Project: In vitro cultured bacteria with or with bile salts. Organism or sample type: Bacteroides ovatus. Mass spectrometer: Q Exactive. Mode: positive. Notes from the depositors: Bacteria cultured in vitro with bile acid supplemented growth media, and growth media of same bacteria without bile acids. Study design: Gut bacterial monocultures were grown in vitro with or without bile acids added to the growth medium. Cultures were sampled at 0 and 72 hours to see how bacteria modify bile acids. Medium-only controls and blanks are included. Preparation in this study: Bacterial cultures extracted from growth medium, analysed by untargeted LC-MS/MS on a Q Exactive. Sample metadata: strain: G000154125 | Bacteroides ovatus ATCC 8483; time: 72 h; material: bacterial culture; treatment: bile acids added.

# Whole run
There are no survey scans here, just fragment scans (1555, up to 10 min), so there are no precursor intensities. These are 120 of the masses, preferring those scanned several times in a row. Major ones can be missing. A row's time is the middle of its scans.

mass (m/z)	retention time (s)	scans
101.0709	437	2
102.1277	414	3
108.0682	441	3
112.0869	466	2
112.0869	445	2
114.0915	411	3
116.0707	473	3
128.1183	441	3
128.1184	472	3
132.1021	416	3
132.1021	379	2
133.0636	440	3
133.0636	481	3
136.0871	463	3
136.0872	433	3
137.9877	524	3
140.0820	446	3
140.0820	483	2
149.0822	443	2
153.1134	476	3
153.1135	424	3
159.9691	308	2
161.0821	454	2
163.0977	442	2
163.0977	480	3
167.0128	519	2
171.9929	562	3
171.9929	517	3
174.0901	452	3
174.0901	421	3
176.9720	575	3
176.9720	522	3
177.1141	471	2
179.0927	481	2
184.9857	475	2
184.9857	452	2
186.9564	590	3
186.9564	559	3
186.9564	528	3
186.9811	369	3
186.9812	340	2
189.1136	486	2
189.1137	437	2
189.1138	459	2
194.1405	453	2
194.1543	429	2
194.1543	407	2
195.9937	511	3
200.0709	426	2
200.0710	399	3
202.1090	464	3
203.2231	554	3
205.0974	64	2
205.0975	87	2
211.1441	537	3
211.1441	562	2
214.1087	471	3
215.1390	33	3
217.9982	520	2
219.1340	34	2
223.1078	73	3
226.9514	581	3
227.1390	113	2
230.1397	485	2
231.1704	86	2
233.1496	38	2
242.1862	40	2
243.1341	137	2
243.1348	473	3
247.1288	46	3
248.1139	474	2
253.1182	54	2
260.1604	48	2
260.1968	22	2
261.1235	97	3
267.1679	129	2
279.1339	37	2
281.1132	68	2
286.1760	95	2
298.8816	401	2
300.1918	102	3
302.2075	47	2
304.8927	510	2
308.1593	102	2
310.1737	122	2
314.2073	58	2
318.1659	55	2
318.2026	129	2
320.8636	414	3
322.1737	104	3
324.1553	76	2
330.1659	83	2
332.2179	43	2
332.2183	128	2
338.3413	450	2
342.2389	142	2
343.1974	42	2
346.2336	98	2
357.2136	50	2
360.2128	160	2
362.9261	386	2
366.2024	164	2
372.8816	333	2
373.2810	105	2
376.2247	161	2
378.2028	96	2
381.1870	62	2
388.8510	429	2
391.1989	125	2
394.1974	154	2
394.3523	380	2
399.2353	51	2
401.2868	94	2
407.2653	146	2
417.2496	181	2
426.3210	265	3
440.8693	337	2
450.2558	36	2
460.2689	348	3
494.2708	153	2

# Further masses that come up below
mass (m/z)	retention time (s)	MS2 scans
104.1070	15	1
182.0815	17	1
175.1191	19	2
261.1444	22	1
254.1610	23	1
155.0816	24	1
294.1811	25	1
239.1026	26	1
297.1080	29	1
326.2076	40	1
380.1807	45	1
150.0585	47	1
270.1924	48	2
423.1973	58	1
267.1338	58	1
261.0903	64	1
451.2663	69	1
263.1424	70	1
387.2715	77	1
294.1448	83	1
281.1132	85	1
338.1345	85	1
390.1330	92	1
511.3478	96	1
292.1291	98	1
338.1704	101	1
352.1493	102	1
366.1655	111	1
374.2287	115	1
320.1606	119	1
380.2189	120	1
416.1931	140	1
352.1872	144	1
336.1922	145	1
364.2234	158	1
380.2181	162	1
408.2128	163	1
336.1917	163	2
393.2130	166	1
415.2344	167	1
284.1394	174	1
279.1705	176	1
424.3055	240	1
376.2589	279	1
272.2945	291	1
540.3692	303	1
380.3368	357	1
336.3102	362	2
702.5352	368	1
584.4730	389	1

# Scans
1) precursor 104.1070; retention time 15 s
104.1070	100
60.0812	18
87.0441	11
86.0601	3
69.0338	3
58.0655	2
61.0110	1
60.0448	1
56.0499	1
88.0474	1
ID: C5H14NO, seen as [M]+; assigned to Choline, C[N+](C)(C)CCO. Estimated probability 0.93. Class: Organonitrogen compounds.
Peak formulas, by exact mass:
58.0655 C3H8N+ dimethyliminium
60.0448 C2H6NO+ (loss of C3H8)
60.0812 C3H10N+ protonated trimethylamine
104.1070 C5H14NO+ precursor
Structure candidates for C5H14NO [M]+, most likely first:
Choline, C[N+](C)(C)CCO: 93%
none of these: 7%

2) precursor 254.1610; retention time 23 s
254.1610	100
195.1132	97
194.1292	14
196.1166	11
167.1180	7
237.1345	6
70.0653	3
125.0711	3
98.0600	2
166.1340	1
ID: [M+H]+ of C11H19N5O2; a weak lead is Verpacamide A, NC(N)=NCCCC1NC(=O)C2CCCN2C1=O or something close to it. Estimated probability 0.60. Class: Carboxylic acids and derivatives.
Peak formulas, by exact mass:
167.1180 C9H15N2O+ (loss of C2H5N3O)
194.1292 C10H16N3O+ (loss of CH4N2O)
195.1132 C10H15N2O2+ (loss of CH5N3)
237.1345 C11H17N4O2+ (loss of NH3)
254.1610 C11H20N5O2+ precursor

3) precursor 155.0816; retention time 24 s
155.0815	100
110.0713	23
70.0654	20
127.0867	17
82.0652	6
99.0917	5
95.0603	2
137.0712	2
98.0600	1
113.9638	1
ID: [M+H]+ of C7H10N2O2; probably Cyclo-prolylglycine, O=C1NCC(=O)N2CCCC12 or a near isomer. Estimated probability 0.86. Class: Carboxylic acids and derivatives.
Peak formulas, by exact mass:
70.0654 C4H8N+ (loss of C3H3NO2)
82.0652 C5H8N+ (loss of C2H3NO2)
95.0603 C5H7N2+ (loss of C2H4O2)
98.0600 C5H8NO+ (loss of C2H3NO)
99.0917 C5H11N2+ (loss of C2O2)
127.0867 C6H11N2O+ (loss of CO)
137.0712 C7H9N2O+ (loss of H2O)
155.0815 C7H11N2O2+ precursor

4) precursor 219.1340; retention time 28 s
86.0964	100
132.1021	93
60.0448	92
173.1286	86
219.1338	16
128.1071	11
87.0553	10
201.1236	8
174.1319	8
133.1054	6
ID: [M+H]+, C9H18N2O4, CC(C)CC(NC(=O)C(N)CO)C(=O)O, Serylleucine [level 2] Regioisomers cannot be ruled out by MS2. Class: Carboxylic acids and derivatives.
Peak formulas, by exact mass:
60.0448 C2H6NO+ (loss of C7H13NO3)
86.0964 C5H12N+ (loss of C4H7NO4)
87.0553 C3H7N2O+ (loss of C6H12O3)
128.1071 C7H14NO+ (loss of C2H5NO3)
132.1021 C6H14NO2+ (loss of C3H5NO2)
173.1286 C8H17N2O2+ (loss of CH2O2)
201.1236 C9H17N2O3+ (loss of H2O)
219.1338 C9H19N2O4+ precursor

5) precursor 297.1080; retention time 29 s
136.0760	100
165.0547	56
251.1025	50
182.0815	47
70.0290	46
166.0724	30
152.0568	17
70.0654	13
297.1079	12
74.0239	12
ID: [M+H]+ of C13H16N2O6; best candidate, uncertain: NC(CC(=O)NC(Cc1ccc(O)cc1)C(=O)O)C(=O)O. Estimated probability 0.62.
Peak formulas, by exact mass:
70.0290 C3H4NO+
70.0654 C4H8N+
74.0239 C2H4NO2+
136.0760 C8H10NO+ (loss of C5H7NO5)
165.0547 C9H9O3+ (loss of C4H8N2O3)
182.0815 C9H12NO3+ (loss of C4H5NO3)
251.1025 C12H15N2O4+ (loss of CH2O2)
297.1079 C13H17N2O6+ precursor
Structure candidates for C13H16N2O6 [M+H]+, most likely first:
NC(CC(=O)NC(Cc1ccc(O)cc1)C(=O)O)C(=O)O: 62%
Aspartyltyrosine, NC(CC(=O)O)C(=O)NC(Cc1ccc(O)cc1)C(=O)O: 9%
none of these: 29%

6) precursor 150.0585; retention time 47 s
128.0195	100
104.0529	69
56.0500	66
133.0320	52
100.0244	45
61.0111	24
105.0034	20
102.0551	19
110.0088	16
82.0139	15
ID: C5H11NO2S, seen as [M+H]+; assigned to Methionine, CSCCC(N)C(=O)O. Estimated probability 0.91. Class: Carboxylic acids and derivatives.
Peak formulas, by exact mass:
56.0500 C3H6N+ (loss of C2H6O2S)
61.0111 C2H5S+ (loss of C3H7NO2)
102.0551 C4H8NO2+ (loss of CH4S)
104.0529 C4H10NS+ (loss of CH2O2)
133.0320 C5H9O2S+ (loss of NH3)
Structure candidates for C5H11NO2S [M+H]+, most likely first:
Methionine, CSCCC(N)C(=O)O: 91%
none of these: 9%

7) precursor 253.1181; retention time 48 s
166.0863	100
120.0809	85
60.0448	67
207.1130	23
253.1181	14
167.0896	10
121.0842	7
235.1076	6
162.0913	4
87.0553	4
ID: Neutral formula C12H16N2O4 ([M+H]+); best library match Ser-phe, SMILES NC(CO)C(=O)NC(Cc1ccccc1)C(=O)O. Belongs to Carboxylic acids and derivatives.
Peak formulas, by exact mass:
60.0448 C2H6NO+ (loss of C10H11NO3)
87.0553 C3H7N2O+ (loss of C9H10O3)
120.0809 C8H10N+ phenylalanine immonium
162.0913 C10H12NO+ (loss of C2H5NO3)
166.0863 C9H12NO2+ (piece *NC(Cc1ccccc1)C(=O)O)
207.1130 C11H15N2O2+ (loss of CH2O2)
235.1076 C12H15N2O3+ (loss of H2O)
253.1181 C12H17N2O4+ precursor

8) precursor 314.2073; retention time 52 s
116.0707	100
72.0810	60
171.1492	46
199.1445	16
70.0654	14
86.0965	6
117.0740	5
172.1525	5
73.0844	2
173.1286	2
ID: [M+H]+ of C15H27N3O4; a weak lead is Val-Val-Pro, CC(C)C(N)C(=O)NC(C(=O)N1CCCC1C(=O)O)C(C)C or something close to it. Estimated probability 0.61. Class: Carboxylic acids and derivatives.
Peak formulas, by exact mass:
70.0654 C4H8N+
72.0810 C4H10N+
86.0965 C5H12N+
116.0707 C5H10NO2+ (loss of C10H18N2O2)
171.1492 C9H19N2O+ (loss of C6H9NO3)
199.1445 C10H19N2O2+ (loss of C5H9NO2)

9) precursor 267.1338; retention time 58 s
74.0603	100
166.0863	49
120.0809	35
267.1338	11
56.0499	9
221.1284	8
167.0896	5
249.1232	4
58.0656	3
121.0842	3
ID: Level 2: H-Thr-Phe-OH | C13H18N2O4 | [M+H]+ | CC(O)C(N)C(=O)NC(Cc1ccccc1)C(=O)O. Belongs to Organic acids and derivatives / Carboxylic acids and derivatives.
Peak formulas, by exact mass:
56.0499 C3H6N+
58.0656 C3H8N+
74.0603 C3H8NO+ (loss of C10H11NO3)
120.0809 C8H10N+ phenylalanine immonium
166.0863 C9H12NO2+ (piece *NC(Cc1ccccc1)C(=O)O)
221.1284 C12H17N2O2+ (loss of CH2O2)
249.1232 C13H17N2O3+ (loss of H2O)
267.1338 C13H19N2O4+ precursor

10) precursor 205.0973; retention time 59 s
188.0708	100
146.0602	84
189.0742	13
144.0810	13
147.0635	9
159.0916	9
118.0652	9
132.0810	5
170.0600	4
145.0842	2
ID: Tryptophan, C11H12N2O2, [M+H]+, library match (level 2). SMILES NC(Cc1c[nH]c2ccccc12)C(=O)O Could also be O=C(O)CNCc1c[nH]c2ccccc12. Class: Indoles and derivatives.
Peak formulas, by exact mass:
118.0652 C8H8N+ (loss of C3H5NO2)
132.0810 C9H10N+ (loss of C2H3NO2)
144.0810 C10H10N+ (loss of CH3NO2)
146.0602 C9H8NO+ (loss of C2H5NO)
159.0916 C10H11N2+ (loss of CH2O2)
170.0600 C11H8NO+ (loss of H2O + NH3)
188.0708 C11H10NO2+ (loss of NH3)

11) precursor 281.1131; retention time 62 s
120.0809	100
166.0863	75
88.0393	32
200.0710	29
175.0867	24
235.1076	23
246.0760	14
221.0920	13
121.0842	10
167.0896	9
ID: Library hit: Asp-Phe; C13H16N2O5; [M+H]+; NC(CC(=O)O)C(O)=NC(Cc1ccccc1)C(=O)O. Compound class: Organic acids and derivatives > Carboxylic acids and derivatives.
Peak formulas, by exact mass:
88.0393 C3H6NO2+ (loss of C10H11NO3)
120.0809 C8H10N+ phenylalanine immonium
166.0863 C9H12NO2+ (loss of C4H5NO3)
175.0867 C10H11N2O+ (loss of C3H6O4)
200.0710 C12H10NO2+
221.0920 C11H13N2O3+ (piece *C(N)C(O)=NC(Cc1ccccc1)C(=O)O)
235.1076 C12H15N2O3+ (loss of CH2O2)
246.0760 C13H12NO4+ (loss of H2O + NH3)

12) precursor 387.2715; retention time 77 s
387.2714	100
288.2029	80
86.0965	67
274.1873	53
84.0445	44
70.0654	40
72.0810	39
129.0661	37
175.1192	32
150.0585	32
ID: [M+H]+ of C17H34N6O4; a weak lead is Ile-Arg-Val, CCC(C)C(N)C(=O)NC(CCCN=C(N)N)C(=O)NC(C(=O)O)C(C)C or something close to it. Estimated probability 0.50. Class: Polypeptides.
Peak formulas, by exact mass:
70.0654 C4H8N+
72.0810 C4H10N+
84.0445 C4H6NO+
86.0965 C5H12N+
129.0661 C5H9N2O2+
175.1192 C6H15N4O2+
274.1873 C11H24N5O3+ (loss of C6H11NO)
288.2029 C12H26N5O3+ (loss of C5H9NO)
387.2714 C17H35N6O4+ precursor

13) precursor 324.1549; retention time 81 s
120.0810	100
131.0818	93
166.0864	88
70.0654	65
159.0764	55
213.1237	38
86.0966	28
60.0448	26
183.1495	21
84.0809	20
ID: [M+H]+ of C15H21N3O5; a weak lead is Ser-Ala-Phe, CC(NC(=O)C(N)CO)C(=O)NC(Cc1ccccc1)C(=O)O or something close to it. Estimated probability 0.63. Class: Polypeptides.
Peak formulas, by exact mass:
60.0448 C2H6NO+
70.0654 C4H8N+
84.0809 C5H10N+
86.0966 C5H12N+
120.0810 C8H10N+
131.0818 C5H11N2O2+ (loss of C10H11NO3)
159.0764 C6H11N2O3+ (loss of C9H11NO2)
166.0864 C9H12NO2+ (loss of C6H10N2O3)
183.1495 C10H19N2O+ (loss of C5H3NO4)
213.1237 C10H17N2O3+ (loss of C5H5NO2)

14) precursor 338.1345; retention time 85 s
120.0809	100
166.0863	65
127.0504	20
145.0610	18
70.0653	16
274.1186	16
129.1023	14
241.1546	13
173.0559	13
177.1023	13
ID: [M+H]+ of C15H19N3O6; probably Gly-Asp-Phe, NCC(=O)NC(CC(=O)O)C(=O)NC(Cc1ccccc1)C(=O)O or a near isomer. Estimated probability 0.70. Class: Carboxylic acids and derivatives.
Peak formulas, by exact mass:
70.0653 C4H8N+
120.0809 C8H10N+
127.0504 C5H7N2O2+
129.1023 C6H13N2O+
145.0610 C5H9N2O3+ (loss of C10H11NO3)
166.0863 C9H12NO2+ (loss of C6H8N2O4)
173.0559 C6H9N2O4+ (loss of C9H11NO2)
177.1023 C10H13N2O+ (loss of C5H7NO5)
274.1186 C14H16N3O3+ (loss of CH2O2 + H2O)

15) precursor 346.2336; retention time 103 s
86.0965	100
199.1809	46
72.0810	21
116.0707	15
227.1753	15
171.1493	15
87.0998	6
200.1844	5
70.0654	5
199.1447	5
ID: [M+H]+ of C16H31N3O5; a weak lead is Leu-Leu-Thr, CC(C)CC(N)C(=O)NC(CC(C)C)C(=O)NC(C(=O)O)C(C)O or something close to it. Estimated probability 0.51. Class: Polypeptides.
Peak formulas, by exact mass:
70.0654 C4H8N+
72.0810 C4H10N+
86.0965 C5H12N+
116.0707 C5H10NO2+
171.1493 C9H19N2O+ (loss of C7H13NO4)
199.1447 C10H19N2O2+ (loss of C6H13NO3)
199.1809 C11H23N2O+ (loss of C5H9NO4)
227.1753 C12H23N2O2+ (loss of C4H9NO3)

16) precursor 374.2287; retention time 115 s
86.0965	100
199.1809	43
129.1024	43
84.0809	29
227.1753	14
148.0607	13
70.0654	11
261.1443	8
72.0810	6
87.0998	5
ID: [M+H]+ of C17H31N3O6; a weak lead is Ile-Ile-Glu, CCC(C)C(N)C(=O)NC(C(=O)NC(CCC(=O)O)C(=O)O)C(C)CC or something close to it. Estimated probability 0.51.
Peak formulas, by exact mass:
70.0654 C4H8N+
72.0810 C4H10N+
84.0809 C5H10N+
86.0965 C5H12N+
129.1024 C6H13N2O+
148.0607 C5H10NO4+
199.1809 C11H23N2O+ (loss of C6H9NO5)
227.1753 C12H23N2O2+ (loss of C5H9NO4)
261.1443 C11H21N2O5+ (loss of C6H11NO)
Structure candidates for C17H31N3O6 [M+H]+, most likely first:
Ile-Ile-Glu, CCC(C)C(N)C(=O)NC(C(=O)NC(CCC(=O)O)C(=O)O)C(C)CC: 16%
Leu-Leu-Glu, CC(C)CC(N)C(=O)NC(CC(C)C)C(=O)NC(CCC(=O)O)C(=O)O: 10%
Ile-Leu-Glu, CCC(C)C(N)C(=O)NC(CC(C)C)C(=O)NC(CCC(=O)O)C(=O)O: 7%
Leu-Ile-Glu, CCC(C)C(NC(=O)C(N)CC(C)C)C(=O)NC(CCC(=O)O)C(=O)O: 5%
none of these: 62%

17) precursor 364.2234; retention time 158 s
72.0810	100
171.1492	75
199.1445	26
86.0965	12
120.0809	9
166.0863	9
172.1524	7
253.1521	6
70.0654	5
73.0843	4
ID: [M+H]+ of C19H29N3O4; probably Val-Val-Phe, CC(C)C(N)C(=O)NC(C(=O)NC(Cc1ccccc1)C(=O)O)C(C)C or a near isomer. Estimated probability 0.75. Class: Polypeptides.
Peak formulas, by exact mass:
70.0654 C4H8N+
72.0810 C4H10N+
86.0965 C5H12N+
120.0809 C8H10N+
166.0863 C9H12NO2+ (loss of C10H18N2O2)
171.1492 C9H19N2O+ (loss of C10H11NO3)
199.1445 C10H19N2O2+ (loss of C9H11NO2)

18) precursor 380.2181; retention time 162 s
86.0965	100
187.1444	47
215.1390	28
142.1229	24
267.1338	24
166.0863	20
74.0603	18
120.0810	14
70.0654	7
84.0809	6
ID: [M+H]+ of C19H29N3O5; a weak lead is Ile-Thr-Phe, CCC(C)C(N)C(=O)NC(C(=O)NC(Cc1ccccc1)C(=O)O)C(C)O or something close to it. Estimated probability 0.57. Class: Polypeptides.
Peak formulas, by exact mass:
70.0654 C4H8N+
74.0603 C3H8NO+
84.0809 C5H10N+
86.0965 C5H12N+
120.0810 C8H10N+
142.1229 C8H16NO+
166.0863 C9H12NO2+
187.1444 C9H19N2O2+ (loss of C10H11NO3)
215.1390 C10H19N2O3+ (loss of C9H11NO2)
267.1338 C13H19N2O4+ (loss of C6H11NO)

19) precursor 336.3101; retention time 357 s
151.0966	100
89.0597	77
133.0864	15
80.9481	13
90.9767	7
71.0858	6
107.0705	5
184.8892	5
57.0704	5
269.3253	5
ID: [M+NH4]+ of C18H38O4; probably Triethylene Glycol Monododecyl Ether, CCCCCCCCCCCCOCCOCCOCCO or a near isomer. Estimated probability 0.77. Class: Organooxygen compounds.
Peak formulas, by exact mass:
57.0704 C4H9+
71.0858 C5H11+
107.0705 C4H11O3+
151.0966 C6H15O4+ (loss of C12H27N)

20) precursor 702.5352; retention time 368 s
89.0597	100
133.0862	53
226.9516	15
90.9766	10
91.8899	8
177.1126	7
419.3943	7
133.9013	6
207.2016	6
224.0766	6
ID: [M+NH4]+ of C35H72O12; a weak lead is CCCCCCCCCCCCCOCCOCCOCCOCCOCCOCCOCCOCCOCCOCCOCCO or something close to it. Estimated probability 0.57. Class: Organooxygen compounds.
Peak formulas, by exact mass:
89.0597 C4H9O2+
133.0862 C6H13O3+
177.1126 C8H17O4+
224.0766 C7H14NO7+

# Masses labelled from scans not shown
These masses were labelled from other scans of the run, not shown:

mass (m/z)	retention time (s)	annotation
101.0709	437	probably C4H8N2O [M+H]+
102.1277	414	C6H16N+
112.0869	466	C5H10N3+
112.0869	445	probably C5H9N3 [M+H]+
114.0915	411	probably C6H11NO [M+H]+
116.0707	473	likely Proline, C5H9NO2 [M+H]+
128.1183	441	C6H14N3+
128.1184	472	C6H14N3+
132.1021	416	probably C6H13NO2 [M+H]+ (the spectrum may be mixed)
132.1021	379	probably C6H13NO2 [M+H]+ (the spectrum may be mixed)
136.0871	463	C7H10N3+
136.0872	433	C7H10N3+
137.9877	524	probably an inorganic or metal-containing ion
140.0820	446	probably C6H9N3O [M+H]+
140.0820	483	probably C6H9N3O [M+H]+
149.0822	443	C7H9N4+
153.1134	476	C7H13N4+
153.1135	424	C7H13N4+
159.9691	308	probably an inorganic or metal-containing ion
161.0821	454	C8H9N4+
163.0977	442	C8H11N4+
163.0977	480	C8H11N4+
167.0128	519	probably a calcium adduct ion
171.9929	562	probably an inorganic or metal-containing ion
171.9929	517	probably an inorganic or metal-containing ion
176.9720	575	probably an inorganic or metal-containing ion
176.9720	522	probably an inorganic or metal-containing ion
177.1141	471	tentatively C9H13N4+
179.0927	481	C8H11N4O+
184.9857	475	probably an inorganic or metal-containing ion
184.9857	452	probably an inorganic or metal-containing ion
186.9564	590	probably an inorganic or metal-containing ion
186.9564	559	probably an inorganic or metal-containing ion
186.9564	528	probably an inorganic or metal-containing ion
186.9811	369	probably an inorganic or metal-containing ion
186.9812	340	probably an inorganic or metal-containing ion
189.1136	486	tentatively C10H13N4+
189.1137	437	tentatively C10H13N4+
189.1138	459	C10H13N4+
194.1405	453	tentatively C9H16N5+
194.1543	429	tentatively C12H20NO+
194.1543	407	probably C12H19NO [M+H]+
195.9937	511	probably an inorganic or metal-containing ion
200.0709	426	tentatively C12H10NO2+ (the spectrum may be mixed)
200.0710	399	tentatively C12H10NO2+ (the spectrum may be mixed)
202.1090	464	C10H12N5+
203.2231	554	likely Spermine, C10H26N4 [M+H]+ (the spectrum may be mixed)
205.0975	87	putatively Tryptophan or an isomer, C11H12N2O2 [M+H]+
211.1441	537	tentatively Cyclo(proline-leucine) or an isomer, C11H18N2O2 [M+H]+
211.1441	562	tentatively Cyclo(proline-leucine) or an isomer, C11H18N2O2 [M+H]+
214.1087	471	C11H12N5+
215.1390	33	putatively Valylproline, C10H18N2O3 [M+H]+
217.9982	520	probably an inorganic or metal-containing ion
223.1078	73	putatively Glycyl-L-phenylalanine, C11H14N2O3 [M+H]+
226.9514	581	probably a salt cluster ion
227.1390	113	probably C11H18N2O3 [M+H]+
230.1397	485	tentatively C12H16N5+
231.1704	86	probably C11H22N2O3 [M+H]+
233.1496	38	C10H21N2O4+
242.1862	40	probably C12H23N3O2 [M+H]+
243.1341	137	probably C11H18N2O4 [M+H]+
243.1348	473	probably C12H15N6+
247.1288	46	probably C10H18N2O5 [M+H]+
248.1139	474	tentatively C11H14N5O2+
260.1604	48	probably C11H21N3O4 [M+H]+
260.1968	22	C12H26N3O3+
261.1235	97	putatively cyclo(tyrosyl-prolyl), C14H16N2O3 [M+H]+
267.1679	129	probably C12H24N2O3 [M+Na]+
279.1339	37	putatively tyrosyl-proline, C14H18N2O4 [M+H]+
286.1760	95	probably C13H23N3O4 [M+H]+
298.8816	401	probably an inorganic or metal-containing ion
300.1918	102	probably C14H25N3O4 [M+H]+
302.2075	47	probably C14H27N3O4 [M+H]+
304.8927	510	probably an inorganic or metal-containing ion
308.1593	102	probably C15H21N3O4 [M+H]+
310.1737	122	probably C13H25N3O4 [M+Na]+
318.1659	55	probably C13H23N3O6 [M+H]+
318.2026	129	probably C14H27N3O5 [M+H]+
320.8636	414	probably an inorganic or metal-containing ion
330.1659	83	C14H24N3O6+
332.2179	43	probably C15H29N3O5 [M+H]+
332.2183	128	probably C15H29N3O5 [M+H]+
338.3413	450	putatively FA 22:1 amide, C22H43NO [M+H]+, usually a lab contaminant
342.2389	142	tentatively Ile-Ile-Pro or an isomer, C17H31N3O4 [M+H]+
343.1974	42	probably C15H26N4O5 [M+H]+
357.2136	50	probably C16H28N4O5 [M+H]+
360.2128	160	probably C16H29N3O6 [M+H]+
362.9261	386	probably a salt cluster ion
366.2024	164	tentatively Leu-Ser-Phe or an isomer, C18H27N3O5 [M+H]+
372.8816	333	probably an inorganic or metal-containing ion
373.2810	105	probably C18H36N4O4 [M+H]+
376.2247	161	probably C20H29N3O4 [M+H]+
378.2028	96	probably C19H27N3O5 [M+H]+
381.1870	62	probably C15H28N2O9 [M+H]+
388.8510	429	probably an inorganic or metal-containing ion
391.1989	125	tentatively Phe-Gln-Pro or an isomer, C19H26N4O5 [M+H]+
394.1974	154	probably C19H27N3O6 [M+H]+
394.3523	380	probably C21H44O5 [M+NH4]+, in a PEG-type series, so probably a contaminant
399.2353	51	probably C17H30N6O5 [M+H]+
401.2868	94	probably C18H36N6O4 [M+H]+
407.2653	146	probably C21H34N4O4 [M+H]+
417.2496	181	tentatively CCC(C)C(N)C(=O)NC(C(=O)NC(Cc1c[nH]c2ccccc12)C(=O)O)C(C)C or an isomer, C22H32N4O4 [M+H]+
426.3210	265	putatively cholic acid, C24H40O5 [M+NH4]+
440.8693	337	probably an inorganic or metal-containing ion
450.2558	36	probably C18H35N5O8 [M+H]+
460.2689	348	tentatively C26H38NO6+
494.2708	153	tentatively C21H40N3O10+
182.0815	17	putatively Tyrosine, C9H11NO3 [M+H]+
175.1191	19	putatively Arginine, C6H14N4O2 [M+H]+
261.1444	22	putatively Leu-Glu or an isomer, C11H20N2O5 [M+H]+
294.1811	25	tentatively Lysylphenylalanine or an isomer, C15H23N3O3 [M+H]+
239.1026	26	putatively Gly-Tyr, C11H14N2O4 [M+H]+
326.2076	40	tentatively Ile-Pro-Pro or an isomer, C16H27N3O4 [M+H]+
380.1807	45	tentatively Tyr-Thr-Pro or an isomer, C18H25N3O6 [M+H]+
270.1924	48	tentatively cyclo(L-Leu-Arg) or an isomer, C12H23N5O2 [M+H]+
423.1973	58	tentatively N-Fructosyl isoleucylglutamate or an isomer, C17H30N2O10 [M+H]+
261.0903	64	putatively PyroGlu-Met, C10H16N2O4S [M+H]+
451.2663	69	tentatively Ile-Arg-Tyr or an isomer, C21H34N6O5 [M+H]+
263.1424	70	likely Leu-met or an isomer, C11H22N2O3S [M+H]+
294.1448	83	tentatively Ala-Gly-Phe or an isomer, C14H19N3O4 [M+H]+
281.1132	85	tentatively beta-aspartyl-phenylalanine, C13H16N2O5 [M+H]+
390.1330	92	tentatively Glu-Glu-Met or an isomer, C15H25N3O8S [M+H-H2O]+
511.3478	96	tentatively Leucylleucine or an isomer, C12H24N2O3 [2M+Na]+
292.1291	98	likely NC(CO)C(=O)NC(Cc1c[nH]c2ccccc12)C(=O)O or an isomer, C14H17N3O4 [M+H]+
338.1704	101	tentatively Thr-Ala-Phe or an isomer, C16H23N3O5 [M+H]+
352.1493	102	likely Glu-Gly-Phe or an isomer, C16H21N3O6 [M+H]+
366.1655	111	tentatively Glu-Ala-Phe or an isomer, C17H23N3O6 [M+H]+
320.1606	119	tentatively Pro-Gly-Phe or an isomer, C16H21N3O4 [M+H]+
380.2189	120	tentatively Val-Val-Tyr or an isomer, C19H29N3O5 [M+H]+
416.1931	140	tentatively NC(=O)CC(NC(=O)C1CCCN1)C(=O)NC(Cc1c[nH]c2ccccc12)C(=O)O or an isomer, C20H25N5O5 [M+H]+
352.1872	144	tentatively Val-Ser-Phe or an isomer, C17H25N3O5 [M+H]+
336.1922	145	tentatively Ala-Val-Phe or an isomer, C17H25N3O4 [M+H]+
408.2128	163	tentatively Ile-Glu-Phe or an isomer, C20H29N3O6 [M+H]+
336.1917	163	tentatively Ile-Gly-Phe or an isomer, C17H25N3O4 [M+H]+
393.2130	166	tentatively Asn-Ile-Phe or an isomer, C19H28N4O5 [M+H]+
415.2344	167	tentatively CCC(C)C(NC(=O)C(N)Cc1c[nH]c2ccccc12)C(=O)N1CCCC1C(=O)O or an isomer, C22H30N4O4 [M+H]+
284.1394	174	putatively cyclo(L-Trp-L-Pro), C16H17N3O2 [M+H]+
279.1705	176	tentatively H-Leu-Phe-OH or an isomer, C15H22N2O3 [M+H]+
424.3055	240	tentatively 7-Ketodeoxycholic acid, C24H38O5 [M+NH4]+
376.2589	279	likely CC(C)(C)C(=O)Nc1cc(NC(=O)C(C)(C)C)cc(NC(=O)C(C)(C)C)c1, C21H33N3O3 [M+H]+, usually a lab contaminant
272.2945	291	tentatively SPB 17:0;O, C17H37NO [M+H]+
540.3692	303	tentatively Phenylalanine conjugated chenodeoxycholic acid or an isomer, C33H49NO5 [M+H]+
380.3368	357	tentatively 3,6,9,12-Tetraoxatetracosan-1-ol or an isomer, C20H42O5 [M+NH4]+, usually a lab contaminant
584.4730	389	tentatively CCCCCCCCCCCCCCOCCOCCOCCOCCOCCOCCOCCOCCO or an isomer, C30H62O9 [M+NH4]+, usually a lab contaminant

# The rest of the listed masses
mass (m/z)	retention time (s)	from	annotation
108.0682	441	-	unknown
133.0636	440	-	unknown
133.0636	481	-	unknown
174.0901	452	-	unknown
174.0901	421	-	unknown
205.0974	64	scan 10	putatively Tryptophan or an isomer, C11H12N2O2 [M+H]+
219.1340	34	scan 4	putatively Serylleucine or an isomer, C9H18N2O4 [M+H]+
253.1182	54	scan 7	putatively Ser-phe, C12H16N2O4 [M+H]+
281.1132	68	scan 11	putatively Asp-Phe, C13H16N2O5 [M+H]+
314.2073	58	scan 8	tentatively Val-Val-Pro or an isomer, C15H27N3O4 [M+H]+
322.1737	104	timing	probably [M+Na]+ of the molecule that gives 300.1918 (C14H25N3O4)
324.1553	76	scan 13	tentatively Ser-Ala-Phe or an isomer, C15H21N3O5 [M+H]+
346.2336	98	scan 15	tentatively Leu-Leu-Thr or an isomer, C16H31N3O5 [M+H]+
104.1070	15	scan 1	Choline, C5H14NO [M]+
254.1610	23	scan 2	tentatively Verpacamide A or an isomer, C11H19N5O2 [M+H]+
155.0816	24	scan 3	likely Cyclo-prolylglycine or an isomer, C7H10N2O2 [M+H]+
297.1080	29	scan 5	tentatively NC(CC(=O)NC(Cc1ccc(O)cc1)C(=O)O)C(=O)O, C13H16N2O6 [M+H]+
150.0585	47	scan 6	Methionine, C5H11NO2S [M+H]+
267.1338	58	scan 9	putatively H-Thr-Phe-OH, C13H18N2O4 [M+H]+
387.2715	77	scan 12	tentatively Ile-Arg-Val or an isomer, C17H34N6O4 [M+H]+
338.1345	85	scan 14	likely Gly-Asp-Phe or an isomer, C15H19N3O6 [M+H]+
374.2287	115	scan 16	tentatively Ile-Ile-Glu or an isomer, C17H31N3O6 [M+H]+
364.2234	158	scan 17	likely Val-Val-Phe or an isomer, C19H29N3O4 [M+H]+
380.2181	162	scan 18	tentatively Ile-Thr-Phe or an isomer, C19H29N3O5 [M+H]+
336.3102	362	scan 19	likely Triethylene Glycol Monododecyl Ether or an isomer, C18H38O4 [M+NH4]+, usually a lab contaminant
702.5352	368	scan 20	tentatively CCCCCCCCCCCCCOCCOCCOCCOCCOCCOCCOCCOCCOCCOCCOCCO or an isomer, C35H72O12 [M+NH4]+, usually a lab contaminant

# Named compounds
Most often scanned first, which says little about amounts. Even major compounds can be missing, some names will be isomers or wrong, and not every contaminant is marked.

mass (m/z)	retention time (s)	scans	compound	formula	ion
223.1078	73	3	putatively Glycyl-L-phenylalanine	C11H14N2O3	[M+H]+
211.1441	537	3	tentatively Cyclo(proline-leucine) or an isomer	C11H18N2O2	[M+H]+
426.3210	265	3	putatively cholic acid	C24H40O5	[M+NH4]+
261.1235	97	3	putatively cyclo(tyrosyl-prolyl)	C14H16N2O3	[M+H]+
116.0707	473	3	likely Proline	C5H9NO2	[M+H]+
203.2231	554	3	likely Spermine (the spectrum may be mixed)	C10H26N4	[M+H]+
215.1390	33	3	putatively Valylproline	C10H18N2O3	[M+H]+
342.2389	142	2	tentatively Ile-Ile-Pro or an isomer	C17H31N3O4	[M+H]+
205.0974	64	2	putatively Tryptophan or an isomer	C11H12N2O2	[M+H]+
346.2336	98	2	tentatively Leu-Leu-Thr or an isomer	C16H31N3O5	[M+H]+
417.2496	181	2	tentatively CCC(C)C(N)C(=O)NC(C(=O)NC(Cc1c[nH]c2ccccc12)C(=O)O)C(C)C or an isomer	C22H32N4O4	[M+H]+
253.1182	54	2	putatively Ser-phe	C12H16N2O4	[M+H]+
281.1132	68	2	putatively Asp-Phe	C13H16N2O5	[M+H]+
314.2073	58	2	tentatively Val-Val-Pro or an isomer	C15H27N3O4	[M+H]+
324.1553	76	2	tentatively Ser-Ala-Phe or an isomer	C15H21N3O5	[M+H]+
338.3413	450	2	putatively FA 22:1 amide, usually a lab contaminant	C22H43NO	[M+H]+
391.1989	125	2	tentatively Phe-Gln-Pro or an isomer	C19H26N4O5	[M+H]+
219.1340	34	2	putatively Serylleucine or an isomer	C9H18N2O4	[M+H]+
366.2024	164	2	tentatively Leu-Ser-Phe or an isomer	C18H27N3O5	[M+H]+
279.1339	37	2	putatively tyrosyl-proline	C14H18N2O4	[M+H]+
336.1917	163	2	tentatively Ile-Gly-Phe or an isomer	C17H25N3O4	[M+H]+
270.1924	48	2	tentatively cyclo(L-Leu-Arg) or an isomer	C12H23N5O2	[M+H]+
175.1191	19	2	putatively Arginine	C6H14N4O2	[M+H]+
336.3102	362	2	likely Triethylene Glycol Monododecyl Ether or an isomer, usually a lab contaminant	C18H38O4	[M+NH4]+
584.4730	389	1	tentatively CCCCCCCCCCCCCCOCCOCCOCCOCCOCCOCCOCCOCCO or an isomer, usually a lab contaminant	C30H62O9	[M+NH4]+
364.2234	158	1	likely Val-Val-Phe or an isomer	C19H29N3O4	[M+H]+
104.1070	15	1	Choline	C5H14NO	[M]+
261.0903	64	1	putatively PyroGlu-Met	C10H16N2O4S	[M+H]+
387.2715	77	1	tentatively Ile-Arg-Val or an isomer	C17H34N6O4	[M+H]+
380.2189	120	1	tentatively Val-Val-Tyr or an isomer	C19H29N3O5	[M+H]+
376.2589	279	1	likely CC(C)(C)C(=O)Nc1cc(NC(=O)C(C)(C)C)cc(NC(=O)C(C)(C)C)c1, usually a lab contaminant	C21H33N3O3	[M+H]+
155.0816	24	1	likely Cyclo-prolylglycine or an isomer	C7H10N2O2	[M+H]+
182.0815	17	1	putatively Tyrosine	C9H11NO3	[M+H]+
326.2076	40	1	tentatively Ile-Pro-Pro or an isomer	C16H27N3O4	[M+H]+
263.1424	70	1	likely Leu-met or an isomer	C11H22N2O3S	[M+H]+
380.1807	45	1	tentatively Tyr-Thr-Pro or an isomer	C18H25N3O6	[M+H]+
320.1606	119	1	tentatively Pro-Gly-Phe or an isomer	C16H21N3O4	[M+H]+
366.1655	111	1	tentatively Glu-Ala-Phe or an isomer	C17H23N3O6	[M+H]+
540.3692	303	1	tentatively Phenylalanine conjugated chenodeoxycholic acid or an isomer	C33H49NO5	[M+H]+
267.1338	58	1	putatively H-Thr-Phe-OH	C13H18N2O4	[M+H]+
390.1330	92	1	tentatively Glu-Glu-Met or an isomer	C15H25N3O8S	[M+H-H2O]+
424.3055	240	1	tentatively 7-Ketodeoxycholic acid	C24H38O5	[M+NH4]+
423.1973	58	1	tentatively N-Fructosyl isoleucylglutamate or an isomer	C17H30N2O10	[M+H]+
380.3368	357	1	tentatively 3,6,9,12-Tetraoxatetracosan-1-ol or an isomer, usually a lab contaminant	C20H42O5	[M+NH4]+
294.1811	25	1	tentatively Lysylphenylalanine or an isomer	C15H23N3O3	[M+H]+
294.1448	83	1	tentatively Ala-Gly-Phe or an isomer	C14H19N3O4	[M+H]+
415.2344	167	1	tentatively CCC(C)C(NC(=O)C(N)Cc1c[nH]c2ccccc12)C(=O)N1CCCC1C(=O)O or an isomer	C22H30N4O4	[M+H]+
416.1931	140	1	tentatively NC(=O)CC(NC(=O)C1CCCN1)C(=O)NC(Cc1c[nH]c2ccccc12)C(=O)O or an isomer	C20H25N5O5	[M+H]+
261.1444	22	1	putatively Leu-Glu or an isomer	C11H20N2O5	[M+H]+
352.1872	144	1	tentatively Val-Ser-Phe or an isomer	C17H25N3O5	[M+H]+
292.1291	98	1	likely NC(CO)C(=O)NC(Cc1c[nH]c2ccccc12)C(=O)O or an isomer	C14H17N3O4	[M+H]+
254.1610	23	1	tentatively Verpacamide A or an isomer	C11H19N5O2	[M+H]+
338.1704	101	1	tentatively Thr-Ala-Phe or an isomer	C16H23N3O5	[M+H]+
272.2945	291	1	tentatively SPB 17:0;O	C17H37NO	[M+H]+
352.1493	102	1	likely Glu-Gly-Phe or an isomer	C16H21N3O6	[M+H]+
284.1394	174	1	putatively cyclo(L-Trp-L-Pro)	C16H17N3O2	[M+H]+
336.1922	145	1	tentatively Ala-Val-Phe or an isomer	C17H25N3O4	[M+H]+
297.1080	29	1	tentatively NC(CC(=O)NC(Cc1ccc(O)cc1)C(=O)O)C(=O)O	C13H16N2O6	[M+H]+
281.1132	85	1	tentatively beta-aspartyl-phenylalanine	C13H16N2O5	[M+H]+
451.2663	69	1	tentatively Ile-Arg-Tyr or an isomer	C21H34N6O5	[M+H]+
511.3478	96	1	tentatively Leucylleucine or an isomer	C12H24N2O3	[2M+Na]+
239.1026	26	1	putatively Gly-Tyr	C11H14N2O4	[M+H]+
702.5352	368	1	tentatively CCCCCCCCCCCCCOCCOCCOCCOCCOCCOCCOCCOCCOCCOCCOCCO or an isomer, usually a lab contaminant	C35H72O12	[M+NH4]+
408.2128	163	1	tentatively Ile-Glu-Phe or an isomer	C20H29N3O6	[M+H]+
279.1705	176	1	tentatively H-Leu-Phe-OH or an isomer	C15H22N2O3	[M+H]+
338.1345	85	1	likely Gly-Asp-Phe or an isomer	C15H19N3O6	[M+H]+
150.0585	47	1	Methionine	C5H11NO2S	[M+H]+
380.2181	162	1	tentatively Ile-Thr-Phe or an isomer	C19H29N3O5	[M+H]+
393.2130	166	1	tentatively Asn-Ile-Phe or an isomer	C19H28N4O5	[M+H]+
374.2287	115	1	tentatively Ile-Ile-Glu or an isomer	C17H31N3O6	[M+H]+